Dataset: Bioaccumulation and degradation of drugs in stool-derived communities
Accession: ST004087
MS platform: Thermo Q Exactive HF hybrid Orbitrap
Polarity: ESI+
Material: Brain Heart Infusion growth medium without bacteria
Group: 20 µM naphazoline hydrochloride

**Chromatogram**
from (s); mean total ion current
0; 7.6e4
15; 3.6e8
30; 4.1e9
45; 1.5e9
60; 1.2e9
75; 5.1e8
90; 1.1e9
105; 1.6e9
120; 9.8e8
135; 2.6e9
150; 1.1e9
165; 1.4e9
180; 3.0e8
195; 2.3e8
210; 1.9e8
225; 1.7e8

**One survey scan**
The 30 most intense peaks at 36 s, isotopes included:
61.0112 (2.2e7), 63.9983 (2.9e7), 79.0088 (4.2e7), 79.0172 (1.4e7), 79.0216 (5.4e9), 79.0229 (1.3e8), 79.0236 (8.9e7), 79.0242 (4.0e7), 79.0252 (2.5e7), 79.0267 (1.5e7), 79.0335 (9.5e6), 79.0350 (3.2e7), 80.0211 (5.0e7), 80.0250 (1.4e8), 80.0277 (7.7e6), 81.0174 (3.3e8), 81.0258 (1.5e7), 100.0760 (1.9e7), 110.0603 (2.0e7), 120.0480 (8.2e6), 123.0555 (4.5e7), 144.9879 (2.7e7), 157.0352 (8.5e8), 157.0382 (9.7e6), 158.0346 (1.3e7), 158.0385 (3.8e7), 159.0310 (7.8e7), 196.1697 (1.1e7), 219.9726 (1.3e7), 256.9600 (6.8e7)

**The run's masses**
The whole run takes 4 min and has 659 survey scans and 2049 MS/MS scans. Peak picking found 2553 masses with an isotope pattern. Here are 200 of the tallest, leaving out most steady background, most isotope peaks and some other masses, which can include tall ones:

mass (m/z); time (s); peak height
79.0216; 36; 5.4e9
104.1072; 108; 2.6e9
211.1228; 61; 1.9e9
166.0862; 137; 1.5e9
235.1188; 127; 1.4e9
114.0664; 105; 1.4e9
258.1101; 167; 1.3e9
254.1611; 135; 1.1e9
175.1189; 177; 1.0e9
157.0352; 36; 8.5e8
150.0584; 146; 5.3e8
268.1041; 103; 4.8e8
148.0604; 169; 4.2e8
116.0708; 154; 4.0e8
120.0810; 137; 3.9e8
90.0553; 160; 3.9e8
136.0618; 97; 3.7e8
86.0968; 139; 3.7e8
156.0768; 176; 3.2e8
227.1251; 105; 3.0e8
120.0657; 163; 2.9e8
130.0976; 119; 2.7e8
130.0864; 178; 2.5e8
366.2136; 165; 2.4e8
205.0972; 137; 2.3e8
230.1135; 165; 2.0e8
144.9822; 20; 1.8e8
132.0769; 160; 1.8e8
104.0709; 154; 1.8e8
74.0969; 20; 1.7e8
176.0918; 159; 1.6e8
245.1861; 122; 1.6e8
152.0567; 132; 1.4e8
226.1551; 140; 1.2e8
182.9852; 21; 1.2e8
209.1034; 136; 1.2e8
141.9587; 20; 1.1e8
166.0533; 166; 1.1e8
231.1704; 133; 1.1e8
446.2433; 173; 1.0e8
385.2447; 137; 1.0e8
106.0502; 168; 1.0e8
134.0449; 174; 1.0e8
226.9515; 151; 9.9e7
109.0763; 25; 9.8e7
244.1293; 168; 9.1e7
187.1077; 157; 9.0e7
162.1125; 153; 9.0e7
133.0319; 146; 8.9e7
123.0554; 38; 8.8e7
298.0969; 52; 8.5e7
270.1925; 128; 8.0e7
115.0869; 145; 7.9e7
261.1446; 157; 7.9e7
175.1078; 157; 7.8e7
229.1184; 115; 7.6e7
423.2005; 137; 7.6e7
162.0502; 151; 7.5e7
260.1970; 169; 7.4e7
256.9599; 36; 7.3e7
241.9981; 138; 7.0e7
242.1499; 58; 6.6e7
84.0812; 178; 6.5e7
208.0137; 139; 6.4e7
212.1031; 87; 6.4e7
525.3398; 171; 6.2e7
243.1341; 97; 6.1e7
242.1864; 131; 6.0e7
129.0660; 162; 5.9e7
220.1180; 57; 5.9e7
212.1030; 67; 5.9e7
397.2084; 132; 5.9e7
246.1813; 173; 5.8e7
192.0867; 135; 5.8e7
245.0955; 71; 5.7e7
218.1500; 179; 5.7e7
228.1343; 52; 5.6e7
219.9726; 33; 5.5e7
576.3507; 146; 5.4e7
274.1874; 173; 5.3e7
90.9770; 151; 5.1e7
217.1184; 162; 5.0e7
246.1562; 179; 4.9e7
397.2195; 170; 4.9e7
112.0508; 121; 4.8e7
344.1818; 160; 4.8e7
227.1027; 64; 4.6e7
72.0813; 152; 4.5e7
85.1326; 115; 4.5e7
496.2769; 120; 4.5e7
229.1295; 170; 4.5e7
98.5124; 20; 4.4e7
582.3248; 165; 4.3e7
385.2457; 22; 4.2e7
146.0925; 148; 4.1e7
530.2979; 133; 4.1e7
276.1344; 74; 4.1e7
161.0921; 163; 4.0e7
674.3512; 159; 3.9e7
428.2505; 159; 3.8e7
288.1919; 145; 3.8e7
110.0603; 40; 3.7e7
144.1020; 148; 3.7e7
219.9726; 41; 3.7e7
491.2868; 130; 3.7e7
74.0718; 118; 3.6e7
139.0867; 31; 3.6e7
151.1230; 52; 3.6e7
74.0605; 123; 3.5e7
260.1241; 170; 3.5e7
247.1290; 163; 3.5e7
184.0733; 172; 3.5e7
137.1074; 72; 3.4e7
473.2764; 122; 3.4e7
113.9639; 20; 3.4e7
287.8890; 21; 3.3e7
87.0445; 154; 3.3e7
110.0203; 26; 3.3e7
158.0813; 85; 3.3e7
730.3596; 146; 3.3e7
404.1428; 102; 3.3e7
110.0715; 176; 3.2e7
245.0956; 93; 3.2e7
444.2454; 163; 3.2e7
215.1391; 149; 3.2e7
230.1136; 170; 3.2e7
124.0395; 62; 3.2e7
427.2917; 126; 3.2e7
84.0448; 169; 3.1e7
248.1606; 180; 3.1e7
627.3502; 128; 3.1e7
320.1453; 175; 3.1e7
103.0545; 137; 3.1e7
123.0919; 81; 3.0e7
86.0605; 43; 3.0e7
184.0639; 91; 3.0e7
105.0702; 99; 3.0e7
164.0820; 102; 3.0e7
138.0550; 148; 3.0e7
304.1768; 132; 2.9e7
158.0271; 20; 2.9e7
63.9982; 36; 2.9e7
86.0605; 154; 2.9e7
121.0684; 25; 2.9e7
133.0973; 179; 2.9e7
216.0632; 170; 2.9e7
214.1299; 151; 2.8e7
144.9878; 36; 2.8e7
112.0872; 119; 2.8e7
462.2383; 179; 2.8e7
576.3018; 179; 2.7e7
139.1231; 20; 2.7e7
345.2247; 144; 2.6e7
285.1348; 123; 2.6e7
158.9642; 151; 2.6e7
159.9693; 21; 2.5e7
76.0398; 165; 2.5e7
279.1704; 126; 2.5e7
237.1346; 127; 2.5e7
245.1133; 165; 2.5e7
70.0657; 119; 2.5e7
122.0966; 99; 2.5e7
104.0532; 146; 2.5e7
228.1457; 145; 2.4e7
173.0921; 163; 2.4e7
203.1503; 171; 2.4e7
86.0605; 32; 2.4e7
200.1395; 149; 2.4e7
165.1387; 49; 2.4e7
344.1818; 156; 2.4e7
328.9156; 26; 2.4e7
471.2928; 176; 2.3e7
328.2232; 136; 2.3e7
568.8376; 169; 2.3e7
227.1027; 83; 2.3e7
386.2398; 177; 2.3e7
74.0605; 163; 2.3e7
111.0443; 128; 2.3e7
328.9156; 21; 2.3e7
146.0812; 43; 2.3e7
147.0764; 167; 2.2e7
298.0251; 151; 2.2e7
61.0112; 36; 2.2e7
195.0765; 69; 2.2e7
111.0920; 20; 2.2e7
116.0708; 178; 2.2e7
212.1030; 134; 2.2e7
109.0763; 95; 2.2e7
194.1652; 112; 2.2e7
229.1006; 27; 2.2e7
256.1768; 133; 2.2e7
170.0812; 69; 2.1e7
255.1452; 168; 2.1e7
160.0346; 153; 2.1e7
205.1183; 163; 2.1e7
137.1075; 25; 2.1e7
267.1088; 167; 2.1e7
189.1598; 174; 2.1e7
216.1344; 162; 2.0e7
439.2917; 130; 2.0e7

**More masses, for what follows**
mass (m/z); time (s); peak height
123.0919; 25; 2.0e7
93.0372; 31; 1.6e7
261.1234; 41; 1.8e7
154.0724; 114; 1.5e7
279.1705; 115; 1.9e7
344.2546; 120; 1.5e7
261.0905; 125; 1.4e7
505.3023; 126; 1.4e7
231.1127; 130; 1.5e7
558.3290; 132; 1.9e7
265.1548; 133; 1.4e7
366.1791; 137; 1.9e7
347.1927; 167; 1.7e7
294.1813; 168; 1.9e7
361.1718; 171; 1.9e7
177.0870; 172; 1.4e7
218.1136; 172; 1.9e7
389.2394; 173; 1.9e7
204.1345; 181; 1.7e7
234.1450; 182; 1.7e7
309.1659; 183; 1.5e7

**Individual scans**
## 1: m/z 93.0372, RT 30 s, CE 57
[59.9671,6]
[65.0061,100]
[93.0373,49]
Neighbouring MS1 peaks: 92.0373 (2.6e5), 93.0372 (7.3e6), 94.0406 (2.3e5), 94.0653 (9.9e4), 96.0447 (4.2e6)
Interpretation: Tentatively 1-methylsulfinylethane, CCS(C)=O (C3H8OS, [M+H]+).
Structure candidates for C3H8OS [M+H]+, most likely first: 1-methylsulfinylethane, CCS(C)=O 0.51; not listed 0.49
Annotated peaks: m/z 65.0061 CH5OS+ (C2H4 lost); m/z 93.0373 C3H9OS+ precursor

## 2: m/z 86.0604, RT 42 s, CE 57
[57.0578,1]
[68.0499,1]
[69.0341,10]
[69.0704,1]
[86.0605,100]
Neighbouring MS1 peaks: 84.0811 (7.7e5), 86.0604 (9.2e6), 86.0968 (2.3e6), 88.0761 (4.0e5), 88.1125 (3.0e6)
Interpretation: Tentatively 2-Pyrrolidinone, OC1=NCCC1 or a related isomer (C4H7NO, [M+H]+).
Structure candidates, most likely first: 2-Pyrrolidinone, OC1=NCCC1 as [M+H]+ 0.44; gamma-Aminobutyric acid, NCCCC(=O)O as [M+H-H2O]+ 0.05; not listed 0.51
Annotated peaks: m/z 68.0499 C4H6N+ (H2O lost); m/z 69.0341 C4H5O+ (NH3 lost); m/z 86.0605 C4H8NO+ precursor

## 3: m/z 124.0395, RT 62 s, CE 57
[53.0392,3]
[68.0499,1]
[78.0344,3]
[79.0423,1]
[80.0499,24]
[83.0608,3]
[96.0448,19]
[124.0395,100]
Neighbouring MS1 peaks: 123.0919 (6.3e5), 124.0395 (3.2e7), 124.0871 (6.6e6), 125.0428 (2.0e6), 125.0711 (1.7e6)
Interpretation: C6H5NO2, seen as [M+H]+. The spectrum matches nicotinic acid, O=C(O)c1cccnc1 (MSI level 2). The spectrum does not separate it from Isonicotinic acid (O=C(O)c1ccncc1).
Annotated peaks: m/z 53.0392 C4H5+ (C2HNO2 lost); m/z 68.0499 C4H6N+ (C2O2 lost); m/z 78.0344 C5H4N+ (CH2O2 lost); m/z 80.0499 C5H6N+ (CO2 lost); m/z 96.0448 C5H6NO+ (CO lost); m/z 124.0395 C6H6NO2+ precursor

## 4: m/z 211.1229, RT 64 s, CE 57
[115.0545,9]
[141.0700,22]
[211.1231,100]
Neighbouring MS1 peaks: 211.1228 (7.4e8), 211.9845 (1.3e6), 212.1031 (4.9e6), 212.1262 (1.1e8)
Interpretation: naphazoline, c1ccc2c(CC3=NCCN3)cccc2c1; C14H14N2, [M+H]+. No standard was run.
Structure candidates for C14H14N2 [M+H]+, most likely first: naphazoline, c1ccc2c(CC3=NCCN3)cccc2c1 0.94; 2-(naphthalen-2-ylmethyl)-4,5-dihydro-1H-imidazole, c1ccc2cc(CC3=NCCN3)ccc2c1 0.04; not listed 0.02
Annotated peaks: m/z 115.0545 C9H7+ (C5H8N2 lost); m/z 141.0700 C11H9+ (C3H6N2 lost); m/z 211.1231 C14H15N2+ precursor

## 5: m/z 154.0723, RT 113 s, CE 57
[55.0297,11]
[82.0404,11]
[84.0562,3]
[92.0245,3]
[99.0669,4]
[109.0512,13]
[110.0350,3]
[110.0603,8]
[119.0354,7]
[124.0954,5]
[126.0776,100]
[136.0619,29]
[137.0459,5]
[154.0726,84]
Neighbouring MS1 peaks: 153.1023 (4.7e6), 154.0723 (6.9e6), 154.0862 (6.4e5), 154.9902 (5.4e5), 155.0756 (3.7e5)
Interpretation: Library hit: Nc1ncnc(N)c1NC=O; C5H7N5O; [M+H]+.
Annotated peaks: m/z 55.0297 C2H3N2+ (C3H5N3O lost); m/z 82.0404 C3H4N3+ (C2H4N2O lost); m/z 84.0562 C3H6N3+ (C2H2N2O lost); m/z 92.0245 C4H2N3+ (CH6N2O lost); m/z 109.0512 C4H5N4+ (CH3NO lost); m/z 110.0350 C4H4N3O+ (CH4N2 lost); m/z 119.0354 C5H3N4+ (H2O + NH3 lost); m/z 136.0619 C5H6N5+ (H2O lost); m/z 137.0459 C5H5N4O+ (NH3 lost); m/z 154.0726 C5H8N5O+ precursor

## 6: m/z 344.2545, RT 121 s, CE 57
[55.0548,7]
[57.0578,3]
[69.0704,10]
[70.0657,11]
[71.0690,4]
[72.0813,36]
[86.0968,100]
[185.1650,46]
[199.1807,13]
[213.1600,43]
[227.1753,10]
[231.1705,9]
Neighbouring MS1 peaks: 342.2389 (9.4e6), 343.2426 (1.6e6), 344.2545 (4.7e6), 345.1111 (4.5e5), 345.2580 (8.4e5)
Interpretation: Tentatively Val-Leu-Ile, CCC(C)C(NC(=O)C(CC(C)C)NC(=O)C(N)C(C)C)C(=O)O or a related isomer (C17H33N3O4, [M+H]+).
Annotated peaks: m/z 55.0548 C4H7+; m/z 69.0704 C5H9+; m/z 70.0657 C4H8N+; m/z 72.0813 C4H10N+; m/z 86.0968 C5H12N+; m/z 185.1650 C10H21N2O+ (C7H13NO3 lost); m/z 199.1807 C11H23N2O+ (C6H11NO3 lost); m/z 213.1600 C11H21N2O2+ (C6H13NO2 lost); m/z 227.1753 C12H23N2O2+ (C5H11NO2 lost); m/z 231.1705 C11H23N2O3+ (C6H11NO lost)

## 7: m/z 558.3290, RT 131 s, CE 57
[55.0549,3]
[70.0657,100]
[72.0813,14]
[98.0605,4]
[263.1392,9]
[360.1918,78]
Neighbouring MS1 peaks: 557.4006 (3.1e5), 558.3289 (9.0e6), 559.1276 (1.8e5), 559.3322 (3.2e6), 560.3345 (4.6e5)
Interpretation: [M+H]+ of C29H43N5O6; probably CC(C)C(N)C(=O)NC(C(=O)N1CCCC1C(=O)N1CCCC1C(=O)NC(Cc1ccccc1)C(=O)O)C(C)C or a near isomer.
Annotated peaks: m/z 70.0657 C4H8N+; m/z 72.0813 C4H10N+; m/z 263.1392 C14H19N2O3+; m/z 360.1918 C19H26N3O4+ (C10H18N2O2 lost)

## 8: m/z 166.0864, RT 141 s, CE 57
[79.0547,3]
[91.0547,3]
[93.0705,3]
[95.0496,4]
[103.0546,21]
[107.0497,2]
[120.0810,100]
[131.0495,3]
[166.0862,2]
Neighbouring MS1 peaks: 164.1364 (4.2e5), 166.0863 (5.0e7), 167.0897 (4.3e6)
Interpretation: [M+H]+ of Phenylalanine (C9H11NO2); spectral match. NC(Cc1ccccc1)C(=O)O.
Annotated peaks: m/z 79.0547 C6H7+ (C3H5NO2 lost); m/z 91.0547 C7H7+ (C2H5NO2 lost); m/z 93.0705 C7H9+ (C2H3NO2 lost); m/z 103.0546 C8H7+ (CH5NO2 lost); m/z 107.0497 C7H7O+ (C2H5NO lost); m/z 120.0810 C8H10N+ (CH2O2 lost); m/z 131.0495 C9H7O+ (H2O + NH3 lost); m/z 166.0862 C9H12NO2+ precursor

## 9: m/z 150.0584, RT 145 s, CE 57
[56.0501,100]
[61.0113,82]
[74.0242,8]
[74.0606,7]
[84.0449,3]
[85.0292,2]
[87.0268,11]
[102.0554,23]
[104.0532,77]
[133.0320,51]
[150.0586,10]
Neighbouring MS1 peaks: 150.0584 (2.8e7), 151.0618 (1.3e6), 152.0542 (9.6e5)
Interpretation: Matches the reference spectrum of Methionine. Formula C5H11NO2S, ion [M+H]+, structure CSCCC(N)C(=O)O.
Annotated peaks: m/z 56.0501 C3H6N+ (C2H6O2S lost); m/z 61.0113 C2H5S+ (C3H7NO2 lost); m/z 74.0242 C2H4NO2+ (C3H8S lost); m/z 74.0606 C3H8NO+ (C2H4OS lost); m/z 84.0449 C4H6NO+; m/z 85.0292 C4H5O2+; m/z 87.0268 C4H7S+ (CH5NO2 lost); m/z 102.0554 C4H8NO2+ (CH4S lost); m/z 104.0532 C4H10NS+ (CH2O2 lost); m/z 133.0320 C5H9O2S+ (NH3 lost); m/z 150.0586 C5H12NO2S+ precursor

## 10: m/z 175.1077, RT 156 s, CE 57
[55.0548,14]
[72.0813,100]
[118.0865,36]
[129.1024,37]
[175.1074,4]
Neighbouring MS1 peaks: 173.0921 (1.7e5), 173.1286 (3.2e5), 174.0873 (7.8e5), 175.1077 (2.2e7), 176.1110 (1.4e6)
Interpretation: [M+H]+ of Gly-Val (C7H14N2O3); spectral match. CC(C)C(N=C(O)CN)C(=O)O.
Annotated peaks: m/z 55.0548 C4H7+ (C3H8N2O3 lost); m/z 72.0813 C4H10N+ valine immonium; m/z 118.0865 C5H12NO2+ (C2H3NO lost); m/z 129.1024 C6H13N2O+ (CH2O2 lost); m/z 175.1074 C7H15N2O3+ precursor

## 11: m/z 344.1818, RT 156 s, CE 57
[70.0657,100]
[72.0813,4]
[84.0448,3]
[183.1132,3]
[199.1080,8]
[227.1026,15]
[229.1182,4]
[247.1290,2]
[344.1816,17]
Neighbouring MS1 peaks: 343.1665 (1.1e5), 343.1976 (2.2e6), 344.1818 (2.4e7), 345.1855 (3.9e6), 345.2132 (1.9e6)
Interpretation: [M+H]+ of C15H25N3O6; probably Pro-Glu-Val, CC(C)C(NC(=O)C(CCC(=O)O)NC(=O)C1CCCN1)C(=O)O or a near isomer. Likely class: Carboxylic acids and derivatives.
Annotated peaks: m/z 70.0657 C4H8N+; m/z 199.1080 C9H15N2O3+ (C6H11NO3 lost); m/z 227.1026 C10H15N2O4+ (C5H11NO2 lost); m/z 344.1816 C15H26N3O6+ precursor

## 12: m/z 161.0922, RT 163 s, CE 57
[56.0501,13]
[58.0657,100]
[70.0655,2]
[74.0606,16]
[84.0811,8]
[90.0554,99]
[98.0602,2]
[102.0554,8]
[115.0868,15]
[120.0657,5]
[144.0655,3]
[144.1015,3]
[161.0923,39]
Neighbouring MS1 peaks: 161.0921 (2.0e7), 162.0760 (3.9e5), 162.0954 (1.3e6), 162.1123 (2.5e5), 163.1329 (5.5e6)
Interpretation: [M+H]+ of C6H12N2O3; probably alanyl-L-alanine, CC(N)C(=O)NC(C)C(=O)O or a near isomer.
Annotated peaks: m/z 56.0501 C3H6N+ (C3H7NO3 lost); m/z 58.0657 C3H8N+ (C3H5NO3 lost); m/z 74.0606 C3H8NO+ (C3H5NO2 lost); m/z 84.0811 C5H10N+ (CH3NO3 lost); m/z 90.0554 C3H8NO2+ (C3H5NO lost); m/z 102.0554 C4H8NO2+ (C2H5NO lost); m/z 115.0868 C5H11N2O+ (CH2O2 lost); m/z 120.0657 C4H10NO3+ (C2H3N lost); m/z 161.0923 C6H13N2O3+ precursor

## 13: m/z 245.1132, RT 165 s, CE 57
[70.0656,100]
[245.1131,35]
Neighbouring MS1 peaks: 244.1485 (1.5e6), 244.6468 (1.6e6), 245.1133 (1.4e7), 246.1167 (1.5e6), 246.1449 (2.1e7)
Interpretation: [M+H]+ of C10H16N2O5; probably Prolylglutamic acid, O=C(O)CCC(NC(=O)C1CCCN1)C(=O)O or a near isomer.
Annotated peaks: m/z 70.0656 C4H8N+ (C6H9NO5 lost); m/z 245.1131 C10H17N2O5+ precursor

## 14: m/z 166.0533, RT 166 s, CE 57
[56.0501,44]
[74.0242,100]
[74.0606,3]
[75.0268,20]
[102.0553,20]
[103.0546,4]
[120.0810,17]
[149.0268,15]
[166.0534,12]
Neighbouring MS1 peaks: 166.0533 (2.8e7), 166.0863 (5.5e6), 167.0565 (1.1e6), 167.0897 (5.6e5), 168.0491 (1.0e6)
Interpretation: Level 2: Methionine sulfoxide | C5H11NO3S | [M+H]+ | CS(=O)CCC(N)C(=O)O.
Annotated peaks: m/z 56.0501 C3H6N+ (C2H6O3S lost); m/z 74.0242 C2H4NO2+ (C3H8OS lost); m/z 74.0606 C3H8NO+ (C2H4O2S lost); m/z 102.0553 C4H8NO2+ (CH4OS lost); m/z 149.0268 C5H9O3S+ (NH3 lost); m/z 166.0534 C5H12NO3S+ precursor

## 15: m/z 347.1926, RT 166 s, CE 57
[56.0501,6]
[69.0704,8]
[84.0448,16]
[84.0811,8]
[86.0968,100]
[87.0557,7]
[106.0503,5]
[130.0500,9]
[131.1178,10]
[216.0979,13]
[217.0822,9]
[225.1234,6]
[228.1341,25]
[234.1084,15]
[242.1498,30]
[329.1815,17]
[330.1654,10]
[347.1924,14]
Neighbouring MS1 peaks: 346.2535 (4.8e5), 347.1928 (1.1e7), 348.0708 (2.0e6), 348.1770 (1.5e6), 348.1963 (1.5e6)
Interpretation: Tentatively Ile-Gln-Ser, CCC(C)C(N)C(=O)NC(CCC(N)=O)C(=O)NC(CO)C(=O)O or a related isomer (C14H26N4O6, [M+H]+).
Structure candidates for C14H26N4O6 [M+H]+, most likely first: Ile-Gln-Ser, CCC(C)C(N)C(=O)NC(CCC(N)=O)C(=O)NC(CO)C(=O)O 0.20; Leu-Gln-Ser, CC(C)CC(N)C(=O)NC(CCC(N)=O)C(=O)NC(CO)C(=O)O 0.12; not listed 0.68
Annotated peaks: m/z 56.0501 C3H6N+; m/z 69.0704 C5H9+; m/z 84.0448 C4H6NO+; m/z 84.0811 C5H10N+; m/z 86.0968 C5H12N+; m/z 87.0557 C3H7N2O+; m/z 106.0503 C3H8NO3+; m/z 130.0500 C5H8NO3+; m/z 131.1178 C6H15N2O+; m/z 216.0979 C8H14N3O4+ (C6H13NO2 lost); m/z 217.0822 C8H13N2O5+ (C6H14N2O lost); m/z 225.1234 C11H17N2O3+ (C3H10N2O3 lost); m/z 228.1341 C10H18N3O3+ (C4H9NO3 lost); m/z 234.1084 C8H16N3O5+ (C6H11NO lost); m/z 242.1498 C11H20N3O3+ (C3H7NO3 lost); m/z 347.1924 C14H27N4O6+ precursor

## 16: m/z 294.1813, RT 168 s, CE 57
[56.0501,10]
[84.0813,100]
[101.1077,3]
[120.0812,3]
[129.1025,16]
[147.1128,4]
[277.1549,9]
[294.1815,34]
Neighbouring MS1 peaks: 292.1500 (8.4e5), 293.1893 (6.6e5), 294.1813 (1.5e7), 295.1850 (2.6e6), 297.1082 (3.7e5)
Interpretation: Tentatively Lysylphenylalanine, NCCCCC(N)C(=O)NC(Cc1ccccc1)C(=O)O or a related isomer (C15H23N3O3, [M+H]+). Likely class: Carboxylic acids and derivatives.
Annotated peaks: m/z 56.0501 C3H6N+; m/z 84.0813 C5H10N+; m/z 129.1025 C6H13N2O+ (C9H11NO2 lost); m/z 147.1128 C6H15N2O2+ (C9H9NO lost); m/z 277.1549 C15H21N2O3+ (NH3 lost); m/z 294.1815 C15H24N3O3+ precursor

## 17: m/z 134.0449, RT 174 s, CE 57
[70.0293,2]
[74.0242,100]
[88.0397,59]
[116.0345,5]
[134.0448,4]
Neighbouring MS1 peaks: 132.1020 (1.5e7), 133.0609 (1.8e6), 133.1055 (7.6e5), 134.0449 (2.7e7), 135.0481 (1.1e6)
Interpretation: Aspartic acid, NC(CC(=O)O)C(=O)O; C4H7NO4, [M+H]+. No standard was run.
Structure candidates for C4H7NO4 [M+H]+, most likely first: Aspartic acid, NC(CC(=O)O)C(=O)O 0.97; not listed 0.03
Annotated peaks: m/z 74.0242 C2H4NO2+ (C2H4O2 lost); m/z 88.0397 C3H6NO2+ (CH2O2 lost); m/z 116.0345 C4H6NO3+ (H2O lost); m/z 134.0448 C4H8NO4+ precursor

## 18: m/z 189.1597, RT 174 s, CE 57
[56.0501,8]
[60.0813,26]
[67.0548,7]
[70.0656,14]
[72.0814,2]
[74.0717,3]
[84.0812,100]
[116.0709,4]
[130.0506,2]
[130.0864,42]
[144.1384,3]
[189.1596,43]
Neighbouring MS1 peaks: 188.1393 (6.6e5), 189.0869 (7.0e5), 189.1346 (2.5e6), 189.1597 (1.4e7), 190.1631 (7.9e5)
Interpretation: Neutral formula C9H20N2O2 ([M+H]+); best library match Nepsilon,nepsilon,nepsilon-trimethyllysine, SMILES C[N+](C)(C)CCCCC(N)C(=O)[O-].
Annotated peaks: m/z 56.0501 C3H6N+ (C6H15NO2 lost); m/z 60.0813 C3H10N+ protonated trimethylamine; m/z 67.0548 C5H7+; m/z 84.0812 C5H10N+ (C4H11NO2 lost); m/z 130.0864 C6H12NO2+ (C3H9N lost); m/z 144.1384 C8H18NO+ (CH3NO lost); m/z 189.1596 C9H21N2O2+ precursor

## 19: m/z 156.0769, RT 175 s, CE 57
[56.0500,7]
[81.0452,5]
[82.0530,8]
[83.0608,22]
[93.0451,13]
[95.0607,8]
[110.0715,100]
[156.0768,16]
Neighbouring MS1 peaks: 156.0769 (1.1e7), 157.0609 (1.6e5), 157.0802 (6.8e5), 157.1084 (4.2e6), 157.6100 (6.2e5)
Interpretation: [M+H]+ of histidine (C6H9N3O2); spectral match. NC(Cc1cnc[nH]1)C(=O)O.
Annotated peaks: m/z 56.0500 C3H6N+ (C3H4N2O2 lost); m/z 81.0452 C4H5N2+ (C2H5NO2 lost); m/z 83.0608 C4H7N2+ (C2H3NO2 lost); m/z 93.0451 C5H5N2+ (CH5NO2 lost); m/z 95.0607 C5H7N2+ (CH3NO2 lost); m/z 110.0715 C5H8N3+ histidine immonium; m/z 156.0768 C6H10N3O2+ precursor

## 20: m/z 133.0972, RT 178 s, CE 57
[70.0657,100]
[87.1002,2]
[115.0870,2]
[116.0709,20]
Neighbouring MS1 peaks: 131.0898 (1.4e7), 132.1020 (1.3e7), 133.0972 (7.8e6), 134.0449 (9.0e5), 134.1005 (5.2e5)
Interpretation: [M+H]+ of C5H12N2O2, probably Ornithine, NCCCC(N)C(=O)O.
Structure candidates for C5H12N2O2 [M+H]+, most likely first: Ornithine, NCCCC(N)C(=O)O 0.83; not listed 0.17
Annotated peaks: m/z 70.0657 C4H8N+ (CH5NO2 lost); m/z 116.0709 C5H10NO2+ (NH3 lost)

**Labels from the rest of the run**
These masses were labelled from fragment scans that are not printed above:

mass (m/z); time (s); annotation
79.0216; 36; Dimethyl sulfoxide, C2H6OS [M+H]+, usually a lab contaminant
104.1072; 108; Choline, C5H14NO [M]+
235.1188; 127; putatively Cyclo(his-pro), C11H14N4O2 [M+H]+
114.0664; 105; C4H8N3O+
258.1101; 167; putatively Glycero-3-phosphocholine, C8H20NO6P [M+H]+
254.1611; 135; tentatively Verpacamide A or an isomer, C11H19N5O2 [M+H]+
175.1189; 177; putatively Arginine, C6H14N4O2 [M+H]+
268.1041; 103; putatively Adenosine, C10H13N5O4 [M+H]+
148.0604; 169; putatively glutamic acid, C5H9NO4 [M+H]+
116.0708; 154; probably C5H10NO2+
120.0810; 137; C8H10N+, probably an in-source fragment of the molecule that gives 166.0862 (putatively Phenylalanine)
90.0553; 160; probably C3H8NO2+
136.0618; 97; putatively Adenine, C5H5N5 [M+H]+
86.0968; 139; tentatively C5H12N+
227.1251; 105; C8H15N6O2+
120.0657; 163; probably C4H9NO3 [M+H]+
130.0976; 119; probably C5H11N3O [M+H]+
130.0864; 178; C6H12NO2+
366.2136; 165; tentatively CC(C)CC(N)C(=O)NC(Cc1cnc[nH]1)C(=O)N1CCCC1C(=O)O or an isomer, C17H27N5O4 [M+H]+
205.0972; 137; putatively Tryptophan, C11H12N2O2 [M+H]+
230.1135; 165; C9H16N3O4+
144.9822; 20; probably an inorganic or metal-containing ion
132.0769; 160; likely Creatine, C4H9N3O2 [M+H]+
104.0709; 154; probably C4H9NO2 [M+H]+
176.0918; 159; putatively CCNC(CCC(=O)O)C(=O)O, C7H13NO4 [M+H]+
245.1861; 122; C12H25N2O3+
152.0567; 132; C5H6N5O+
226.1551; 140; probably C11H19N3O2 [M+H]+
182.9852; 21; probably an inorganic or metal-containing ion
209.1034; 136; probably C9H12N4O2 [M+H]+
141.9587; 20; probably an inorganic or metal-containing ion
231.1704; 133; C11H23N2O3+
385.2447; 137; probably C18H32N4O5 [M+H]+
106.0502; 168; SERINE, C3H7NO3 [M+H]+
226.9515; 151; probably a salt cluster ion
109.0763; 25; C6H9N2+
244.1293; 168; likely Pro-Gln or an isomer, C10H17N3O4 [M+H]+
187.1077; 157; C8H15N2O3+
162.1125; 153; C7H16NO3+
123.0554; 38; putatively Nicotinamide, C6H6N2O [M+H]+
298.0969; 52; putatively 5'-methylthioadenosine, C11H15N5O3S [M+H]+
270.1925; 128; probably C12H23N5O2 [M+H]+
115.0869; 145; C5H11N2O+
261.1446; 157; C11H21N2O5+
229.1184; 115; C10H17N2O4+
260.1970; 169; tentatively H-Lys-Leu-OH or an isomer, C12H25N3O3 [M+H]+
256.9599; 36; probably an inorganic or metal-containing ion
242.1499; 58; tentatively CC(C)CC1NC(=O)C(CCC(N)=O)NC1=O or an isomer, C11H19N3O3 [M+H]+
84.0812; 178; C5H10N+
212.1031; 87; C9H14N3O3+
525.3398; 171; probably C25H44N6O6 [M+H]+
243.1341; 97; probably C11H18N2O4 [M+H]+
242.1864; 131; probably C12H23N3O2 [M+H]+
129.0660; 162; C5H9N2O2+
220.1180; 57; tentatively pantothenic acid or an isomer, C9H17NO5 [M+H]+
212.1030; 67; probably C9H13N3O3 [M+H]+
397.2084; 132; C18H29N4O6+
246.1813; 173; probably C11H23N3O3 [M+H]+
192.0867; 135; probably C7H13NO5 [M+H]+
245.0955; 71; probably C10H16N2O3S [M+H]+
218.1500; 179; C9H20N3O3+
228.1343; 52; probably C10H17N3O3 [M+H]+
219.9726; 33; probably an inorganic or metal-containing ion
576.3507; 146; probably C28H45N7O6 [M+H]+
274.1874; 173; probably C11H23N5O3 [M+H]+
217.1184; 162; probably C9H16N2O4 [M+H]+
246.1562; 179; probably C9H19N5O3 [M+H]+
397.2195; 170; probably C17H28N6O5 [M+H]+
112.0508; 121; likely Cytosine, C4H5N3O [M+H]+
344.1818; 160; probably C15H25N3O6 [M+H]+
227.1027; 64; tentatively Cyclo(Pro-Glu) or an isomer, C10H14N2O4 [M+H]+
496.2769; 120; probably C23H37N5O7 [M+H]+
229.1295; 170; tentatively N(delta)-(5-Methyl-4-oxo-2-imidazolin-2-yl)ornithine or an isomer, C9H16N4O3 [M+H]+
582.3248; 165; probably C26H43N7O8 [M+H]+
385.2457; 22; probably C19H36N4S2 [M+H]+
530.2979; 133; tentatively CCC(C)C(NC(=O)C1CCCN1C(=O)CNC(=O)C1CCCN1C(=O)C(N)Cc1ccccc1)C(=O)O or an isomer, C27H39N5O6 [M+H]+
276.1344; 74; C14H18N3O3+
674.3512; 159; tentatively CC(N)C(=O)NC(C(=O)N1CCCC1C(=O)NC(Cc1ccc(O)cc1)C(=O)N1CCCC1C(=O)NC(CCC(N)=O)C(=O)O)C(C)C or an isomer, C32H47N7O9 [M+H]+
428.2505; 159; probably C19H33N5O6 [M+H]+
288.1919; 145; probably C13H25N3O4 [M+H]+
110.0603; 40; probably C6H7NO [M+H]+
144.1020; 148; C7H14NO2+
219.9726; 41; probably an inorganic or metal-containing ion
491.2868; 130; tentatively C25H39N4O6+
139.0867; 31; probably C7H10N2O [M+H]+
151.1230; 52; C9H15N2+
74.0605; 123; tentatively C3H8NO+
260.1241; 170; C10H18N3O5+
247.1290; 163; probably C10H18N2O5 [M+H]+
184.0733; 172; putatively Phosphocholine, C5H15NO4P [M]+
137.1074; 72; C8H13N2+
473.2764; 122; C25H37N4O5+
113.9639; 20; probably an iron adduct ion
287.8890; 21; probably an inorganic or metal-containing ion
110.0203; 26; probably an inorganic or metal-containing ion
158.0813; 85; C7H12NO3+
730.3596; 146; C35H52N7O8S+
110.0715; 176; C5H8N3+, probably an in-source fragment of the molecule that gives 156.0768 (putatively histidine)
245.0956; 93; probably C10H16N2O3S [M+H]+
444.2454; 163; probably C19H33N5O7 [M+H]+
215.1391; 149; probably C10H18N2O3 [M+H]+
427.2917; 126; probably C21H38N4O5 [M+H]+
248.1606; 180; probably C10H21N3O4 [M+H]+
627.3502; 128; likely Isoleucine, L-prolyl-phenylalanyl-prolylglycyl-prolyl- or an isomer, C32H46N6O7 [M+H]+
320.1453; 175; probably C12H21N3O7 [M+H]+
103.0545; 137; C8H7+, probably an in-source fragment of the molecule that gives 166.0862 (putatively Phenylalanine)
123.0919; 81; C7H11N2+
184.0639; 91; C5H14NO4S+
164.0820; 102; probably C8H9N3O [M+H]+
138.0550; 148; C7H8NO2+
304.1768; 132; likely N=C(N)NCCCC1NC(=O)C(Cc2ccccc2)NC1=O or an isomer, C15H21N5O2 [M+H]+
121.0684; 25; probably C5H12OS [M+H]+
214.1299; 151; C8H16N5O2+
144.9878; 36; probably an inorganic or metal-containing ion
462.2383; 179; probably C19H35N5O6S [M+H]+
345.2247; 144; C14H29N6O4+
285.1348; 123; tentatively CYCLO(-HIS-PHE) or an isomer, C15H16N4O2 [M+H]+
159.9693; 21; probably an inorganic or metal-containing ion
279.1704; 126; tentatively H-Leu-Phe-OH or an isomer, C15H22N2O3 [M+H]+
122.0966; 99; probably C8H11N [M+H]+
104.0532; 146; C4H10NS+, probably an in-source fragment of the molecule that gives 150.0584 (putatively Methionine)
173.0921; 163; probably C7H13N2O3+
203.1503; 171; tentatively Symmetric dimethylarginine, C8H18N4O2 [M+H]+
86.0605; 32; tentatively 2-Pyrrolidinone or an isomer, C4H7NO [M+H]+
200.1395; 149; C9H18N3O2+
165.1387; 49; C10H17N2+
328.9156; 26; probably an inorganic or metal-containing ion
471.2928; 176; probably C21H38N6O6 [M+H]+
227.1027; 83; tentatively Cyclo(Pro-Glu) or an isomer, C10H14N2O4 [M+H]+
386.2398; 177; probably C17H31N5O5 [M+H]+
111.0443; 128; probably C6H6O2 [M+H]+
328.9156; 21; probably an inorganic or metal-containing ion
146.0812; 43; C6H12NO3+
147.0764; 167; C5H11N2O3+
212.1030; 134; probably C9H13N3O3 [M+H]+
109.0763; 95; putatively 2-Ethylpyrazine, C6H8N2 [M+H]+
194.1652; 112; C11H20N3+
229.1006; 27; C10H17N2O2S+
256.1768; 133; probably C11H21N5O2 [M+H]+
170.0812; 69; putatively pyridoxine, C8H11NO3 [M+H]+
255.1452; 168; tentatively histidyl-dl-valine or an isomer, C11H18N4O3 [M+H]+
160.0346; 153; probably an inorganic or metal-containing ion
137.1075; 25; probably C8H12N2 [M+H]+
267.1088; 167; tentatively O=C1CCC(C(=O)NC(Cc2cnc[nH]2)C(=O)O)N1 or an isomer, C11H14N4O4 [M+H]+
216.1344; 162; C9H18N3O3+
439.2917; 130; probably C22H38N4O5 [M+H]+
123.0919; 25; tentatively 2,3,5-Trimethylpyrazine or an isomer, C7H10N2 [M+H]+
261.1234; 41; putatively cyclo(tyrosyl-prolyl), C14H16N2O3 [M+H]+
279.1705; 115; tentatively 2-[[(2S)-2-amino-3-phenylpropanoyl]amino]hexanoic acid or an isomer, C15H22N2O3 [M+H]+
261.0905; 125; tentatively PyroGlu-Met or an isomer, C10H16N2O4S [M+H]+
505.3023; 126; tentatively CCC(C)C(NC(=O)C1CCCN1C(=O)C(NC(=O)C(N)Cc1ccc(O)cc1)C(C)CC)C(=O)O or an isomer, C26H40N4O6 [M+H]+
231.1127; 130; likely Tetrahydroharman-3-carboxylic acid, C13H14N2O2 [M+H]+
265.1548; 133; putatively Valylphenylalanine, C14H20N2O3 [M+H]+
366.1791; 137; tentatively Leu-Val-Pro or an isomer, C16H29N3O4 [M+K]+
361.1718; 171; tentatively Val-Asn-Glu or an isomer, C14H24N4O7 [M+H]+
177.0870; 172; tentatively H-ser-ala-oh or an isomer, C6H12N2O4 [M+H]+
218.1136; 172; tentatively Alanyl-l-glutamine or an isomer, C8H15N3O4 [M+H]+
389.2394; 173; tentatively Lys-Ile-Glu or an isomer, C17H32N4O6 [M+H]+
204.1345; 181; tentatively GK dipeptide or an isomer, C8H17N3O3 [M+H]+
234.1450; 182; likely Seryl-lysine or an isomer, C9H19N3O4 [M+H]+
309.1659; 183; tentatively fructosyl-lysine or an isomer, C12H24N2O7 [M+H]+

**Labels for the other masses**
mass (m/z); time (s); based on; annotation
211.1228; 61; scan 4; naphazoline, C14H14N2 [M+H]+
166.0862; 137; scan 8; putatively Phenylalanine, C9H11NO2 [M+H]+
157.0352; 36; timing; probably [2M+H]+ of the molecule that gives 79.0216 (Dimethyl sulfoxide), usually a lab contaminant
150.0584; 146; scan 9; putatively Methionine, C5H11NO2S [M+H]+
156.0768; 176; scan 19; putatively histidine, C6H9N3O2 [M+H]+
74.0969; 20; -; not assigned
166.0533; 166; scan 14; putatively Methionine sulfoxide, C5H11NO3S [M+H]+
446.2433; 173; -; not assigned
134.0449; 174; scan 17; Aspartic acid, C4H7NO4 [M+H]+
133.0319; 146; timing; probably [M+H-NH3]+ of the molecule that gives 150.0584 (putatively Methionine)
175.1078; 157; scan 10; putatively Gly-Val, C7H14N2O3 [M+H]+
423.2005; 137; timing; probably [M+K]+ of the molecule that gives 385.2447 (C18H32N4O5)
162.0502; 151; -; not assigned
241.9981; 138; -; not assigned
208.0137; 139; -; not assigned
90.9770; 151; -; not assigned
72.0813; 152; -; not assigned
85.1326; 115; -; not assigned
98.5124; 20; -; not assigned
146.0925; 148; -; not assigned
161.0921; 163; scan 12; likely alanyl-L-alanine or an isomer, C6H12N2O3 [M+H]+
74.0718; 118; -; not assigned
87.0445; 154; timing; probably [M+H-NH3]+ of the molecule that gives 104.0709 (C4H9NO2)
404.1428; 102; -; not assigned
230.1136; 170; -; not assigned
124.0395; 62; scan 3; putatively nicotinic acid or an isomer, C6H5NO2 [M+H]+
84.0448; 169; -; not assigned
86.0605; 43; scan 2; tentatively 2-Pyrrolidinone or an isomer, C4H7NO [M+H]+
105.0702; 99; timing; probably [M+H-NH3]+ of the molecule that gives 122.0966 (C8H11N)
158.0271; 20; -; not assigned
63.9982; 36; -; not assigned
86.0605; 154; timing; probably [M+H-H2O]+ of the molecule that gives 104.0709 (C4H9NO2)
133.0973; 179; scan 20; likely Ornithine, C5H12N2O2 [M+H]+
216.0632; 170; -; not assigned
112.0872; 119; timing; probably [M+H-H2O]+ of the molecule that gives 130.0976 (C5H11N3O)
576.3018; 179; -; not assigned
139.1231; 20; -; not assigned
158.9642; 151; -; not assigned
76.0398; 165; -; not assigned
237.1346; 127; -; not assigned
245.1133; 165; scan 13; likely Prolylglutamic acid or an isomer, C10H16N2O5 [M+H]+
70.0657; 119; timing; probably an in-source fragment of the molecule that gives 344.2546 (tentatively Val-Leu-Ile or an isomer)
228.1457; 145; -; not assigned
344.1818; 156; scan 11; likely Pro-Glu-Val or an isomer, C15H25N3O6 [M+H]+
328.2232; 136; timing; probably [M+H]+ of the molecule that gives 366.1791 (tentatively Leu-Val-Pro or an isomer)
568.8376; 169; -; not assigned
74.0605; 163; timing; probably an in-source fragment of the molecule that gives 161.0921 (likely alanyl-L-alanine or an isomer)
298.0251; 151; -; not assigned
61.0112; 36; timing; probably [M+H-H2O]+ of the molecule that gives 79.0216 (Dimethyl sulfoxide), usually a lab contaminant
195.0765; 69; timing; probably [M+H-NH3]+ of the molecule that gives 212.1030 (C9H13N3O3)
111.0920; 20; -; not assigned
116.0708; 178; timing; probably [M+H-NH3]+ of the molecule that gives 133.0973 (likely Ornithine)
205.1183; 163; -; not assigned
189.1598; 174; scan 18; putatively Nepsilon,nepsilon,nepsilon-trimethyllysine, C9H20N2O2 [M+H]+
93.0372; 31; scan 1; tentatively 1-methylsulfinylethane, C3H8OS [M+H]+
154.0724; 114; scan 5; putatively Nc1ncnc(N)c1NC=O, C5H7N5O [M+H]+
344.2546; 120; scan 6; tentatively Val-Leu-Ile or an isomer, C17H33N3O4 [M+H]+
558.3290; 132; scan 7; likely CC(C)C(N)C(=O)NC(C(=O)N1CCCC1C(=O)N1CCCC1C(=O)NC(Cc1ccccc1)C(=O)O)C(C)C or an isomer, C29H43N5O6 [M+H]+
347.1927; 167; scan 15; tentatively Ile-Gln-Ser or an isomer, C14H26N4O6 [M+H]+
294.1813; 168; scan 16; tentatively Lysylphenylalanine or an isomer, C15H23N3O3 [M+H]+

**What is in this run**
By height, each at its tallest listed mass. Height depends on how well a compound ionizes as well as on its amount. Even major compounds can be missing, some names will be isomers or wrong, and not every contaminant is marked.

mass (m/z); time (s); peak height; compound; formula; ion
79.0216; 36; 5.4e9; Dimethyl sulfoxide, usually a lab contaminant; C2H6OS; [M+H]+
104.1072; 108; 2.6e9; Choline; C5H14NO; [M]+
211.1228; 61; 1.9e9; naphazoline; C14H14N2; [M+H]+
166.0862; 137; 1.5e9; putatively Phenylalanine; C9H11NO2; [M+H]+
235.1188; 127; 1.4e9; putatively Cyclo(his-pro); C11H14N4O2; [M+H]+
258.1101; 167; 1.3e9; putatively Glycero-3-phosphocholine; C8H20NO6P; [M+H]+
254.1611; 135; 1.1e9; tentatively Verpacamide A or an isomer; C11H19N5O2; [M+H]+
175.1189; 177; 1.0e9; putatively Arginine; C6H14N4O2; [M+H]+
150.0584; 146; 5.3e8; putatively Methionine; C5H11NO2S; [M+H]+
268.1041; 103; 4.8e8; putatively Adenosine; C10H13N5O4; [M+H]+
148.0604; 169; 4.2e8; putatively glutamic acid; C5H9NO4; [M+H]+
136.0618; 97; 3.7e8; putatively Adenine; C5H5N5; [M+H]+
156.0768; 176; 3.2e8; putatively histidine; C6H9N3O2; [M+H]+
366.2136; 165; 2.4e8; tentatively CC(C)CC(N)C(=O)NC(Cc1cnc[nH]1)C(=O)N1CCCC1C(=O)O or an isomer; C17H27N5O4; [M+H]+
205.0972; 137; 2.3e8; putatively Tryptophan; C11H12N2O2; [M+H]+
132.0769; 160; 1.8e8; likely Creatine; C4H9N3O2; [M+H]+
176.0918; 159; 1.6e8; putatively CCNC(CCC(=O)O)C(=O)O; C7H13NO4; [M+H]+
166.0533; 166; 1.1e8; putatively Methionine sulfoxide; C5H11NO3S; [M+H]+
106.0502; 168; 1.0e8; SERINE; C3H7NO3; [M+H]+
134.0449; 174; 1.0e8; Aspartic acid; C4H7NO4; [M+H]+
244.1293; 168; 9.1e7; likely Pro-Gln or an isomer; C10H17N3O4; [M+H]+
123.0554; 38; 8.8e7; putatively Nicotinamide; C6H6N2O; [M+H]+
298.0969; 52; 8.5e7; putatively 5'-methylthioadenosine; C11H15N5O3S; [M+H]+
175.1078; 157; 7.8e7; putatively Gly-Val; C7H14N2O3; [M+H]+
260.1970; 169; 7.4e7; tentatively H-Lys-Leu-OH or an isomer; C12H25N3O3; [M+H]+
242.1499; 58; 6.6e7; tentatively CC(C)CC1NC(=O)C(CCC(N)=O)NC1=O or an isomer; C11H19N3O3; [M+H]+
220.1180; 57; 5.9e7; tentatively pantothenic acid or an isomer; C9H17NO5; [M+H]+
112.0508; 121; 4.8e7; likely Cytosine; C4H5N3O; [M+H]+
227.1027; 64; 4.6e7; tentatively Cyclo(Pro-Glu) or an isomer; C10H14N2O4; [M+H]+
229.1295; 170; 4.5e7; tentatively N(delta)-(5-Methyl-4-oxo-2-imidazolin-2-yl)ornithine or an isomer; C9H16N4O3; [M+H]+
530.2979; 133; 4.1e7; tentatively CCC(C)C(NC(=O)C1CCCN1C(=O)CNC(=O)C1CCCN1C(=O)C(N)Cc1ccccc1)C(=O)O or an isomer; C27H39N5O6; [M+H]+
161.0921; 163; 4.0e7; likely alanyl-L-alanine or an isomer; C6H12N2O3; [M+H]+
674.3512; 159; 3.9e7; tentatively CC(N)C(=O)NC(C(=O)N1CCCC1C(=O)NC(Cc1ccc(O)cc1)C(=O)N1CCCC1C(=O)NC(CCC(N)=O)C(=O)O)C(C)C or an isomer; C32H47N7O9; [M+H]+
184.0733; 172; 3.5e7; putatively Phosphocholine; C5H15NO4P; [M]+
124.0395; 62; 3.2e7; putatively nicotinic acid or an isomer; C6H5NO2; [M+H]+
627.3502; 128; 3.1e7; likely Isoleucine, L-prolyl-phenylalanyl-prolylglycyl-prolyl- or an isomer; C32H46N6O7; [M+H]+
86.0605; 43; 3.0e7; tentatively 2-Pyrrolidinone or an isomer; C4H7NO; [M+H]+
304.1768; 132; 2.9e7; likely N=C(N)NCCCC1NC(=O)C(Cc2ccccc2)NC1=O or an isomer; C15H21N5O2; [M+H]+
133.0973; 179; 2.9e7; likely Ornithine; C5H12N2O2; [M+H]+
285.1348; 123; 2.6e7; tentatively CYCLO(-HIS-PHE) or an isomer; C15H16N4O2; [M+H]+
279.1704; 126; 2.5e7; tentatively H-Leu-Phe-OH or an isomer; C15H22N2O3; [M+H]+
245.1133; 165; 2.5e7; likely Prolylglutamic acid or an isomer; C10H16N2O5; [M+H]+
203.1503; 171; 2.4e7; tentatively Symmetric dimethylarginine; C8H18N4O2; [M+H]+
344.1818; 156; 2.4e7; likely Pro-Glu-Val or an isomer; C15H25N3O6; [M+H]+
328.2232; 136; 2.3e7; tentatively Leu-Val-Pro or an isomer; C16H29N3O4; probably [M+H]+
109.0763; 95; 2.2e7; putatively 2-Ethylpyrazine; C6H8N2; [M+H]+
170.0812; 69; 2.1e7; putatively pyridoxine; C8H11NO3; [M+H]+
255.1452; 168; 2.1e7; tentatively histidyl-dl-valine or an isomer; C11H18N4O3; [M+H]+
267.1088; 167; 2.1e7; tentatively O=C1CCC(C(=O)NC(Cc2cnc[nH]2)C(=O)O)N1 or an isomer; C11H14N4O4; [M+H]+
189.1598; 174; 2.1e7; putatively Nepsilon,nepsilon,nepsilon-trimethyllysine; C9H20N2O2; [M+H]+
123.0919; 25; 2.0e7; tentatively 2,3,5-Trimethylpyrazine or an isomer; C7H10N2; [M+H]+
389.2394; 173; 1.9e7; tentatively Lys-Ile-Glu or an isomer; C17H32N4O6; [M+H]+
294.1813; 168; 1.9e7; tentatively Lysylphenylalanine or an isomer; C15H23N3O3; [M+H]+
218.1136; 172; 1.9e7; tentatively Alanyl-l-glutamine or an isomer; C8H15N3O4; [M+H]+
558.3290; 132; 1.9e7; likely CC(C)C(N)C(=O)NC(C(=O)N1CCCC1C(=O)N1CCCC1C(=O)NC(Cc1ccccc1)C(=O)O)C(C)C or an isomer; C29H43N5O6; [M+H]+
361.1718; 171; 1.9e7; tentatively Val-Asn-Glu or an isomer; C14H24N4O7; [M+H]+
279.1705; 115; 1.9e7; tentatively 2-[[(2S)-2-amino-3-phenylpropanoyl]amino]hexanoic acid or an isomer; C15H22N2O3; [M+H]+
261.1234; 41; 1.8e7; putatively cyclo(tyrosyl-prolyl); C14H16N2O3; [M+H]+
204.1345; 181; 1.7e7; tentatively GK dipeptide or an isomer; C8H17N3O3; [M+H]+
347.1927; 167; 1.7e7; tentatively Ile-Gln-Ser or an isomer; C14H26N4O6; [M+H]+
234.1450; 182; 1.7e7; likely Seryl-lysine or an isomer; C9H19N3O4; [M+H]+
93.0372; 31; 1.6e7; tentatively 1-methylsulfinylethane; C3H8OS; [M+H]+
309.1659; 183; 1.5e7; tentatively fructosyl-lysine or an isomer; C12H24N2O7; [M+H]+
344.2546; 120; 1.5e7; tentatively Val-Leu-Ile or an isomer; C17H33N3O4; [M+H]+
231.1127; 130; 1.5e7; likely Tetrahydroharman-3-carboxylic acid; C13H14N2O2; [M+H]+
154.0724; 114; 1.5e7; putatively Nc1ncnc(N)c1NC=O; C5H7N5O; [M+H]+
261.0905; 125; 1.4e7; tentatively PyroGlu-Met or an isomer; C10H16N2O4S; [M+H]+
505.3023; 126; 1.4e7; tentatively CCC(C)C(NC(=O)C1CCCN1C(=O)C(NC(=O)C(N)Cc1ccc(O)cc1)C(C)CC)C(=O)O or an isomer; C26H40N4O6; [M+H]+
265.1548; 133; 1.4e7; putatively Valylphenylalanine; C14H20N2O3; [M+H]+
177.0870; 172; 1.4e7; tentatively H-ser-ala-oh or an isomer; C6H12N2O4; [M+H]+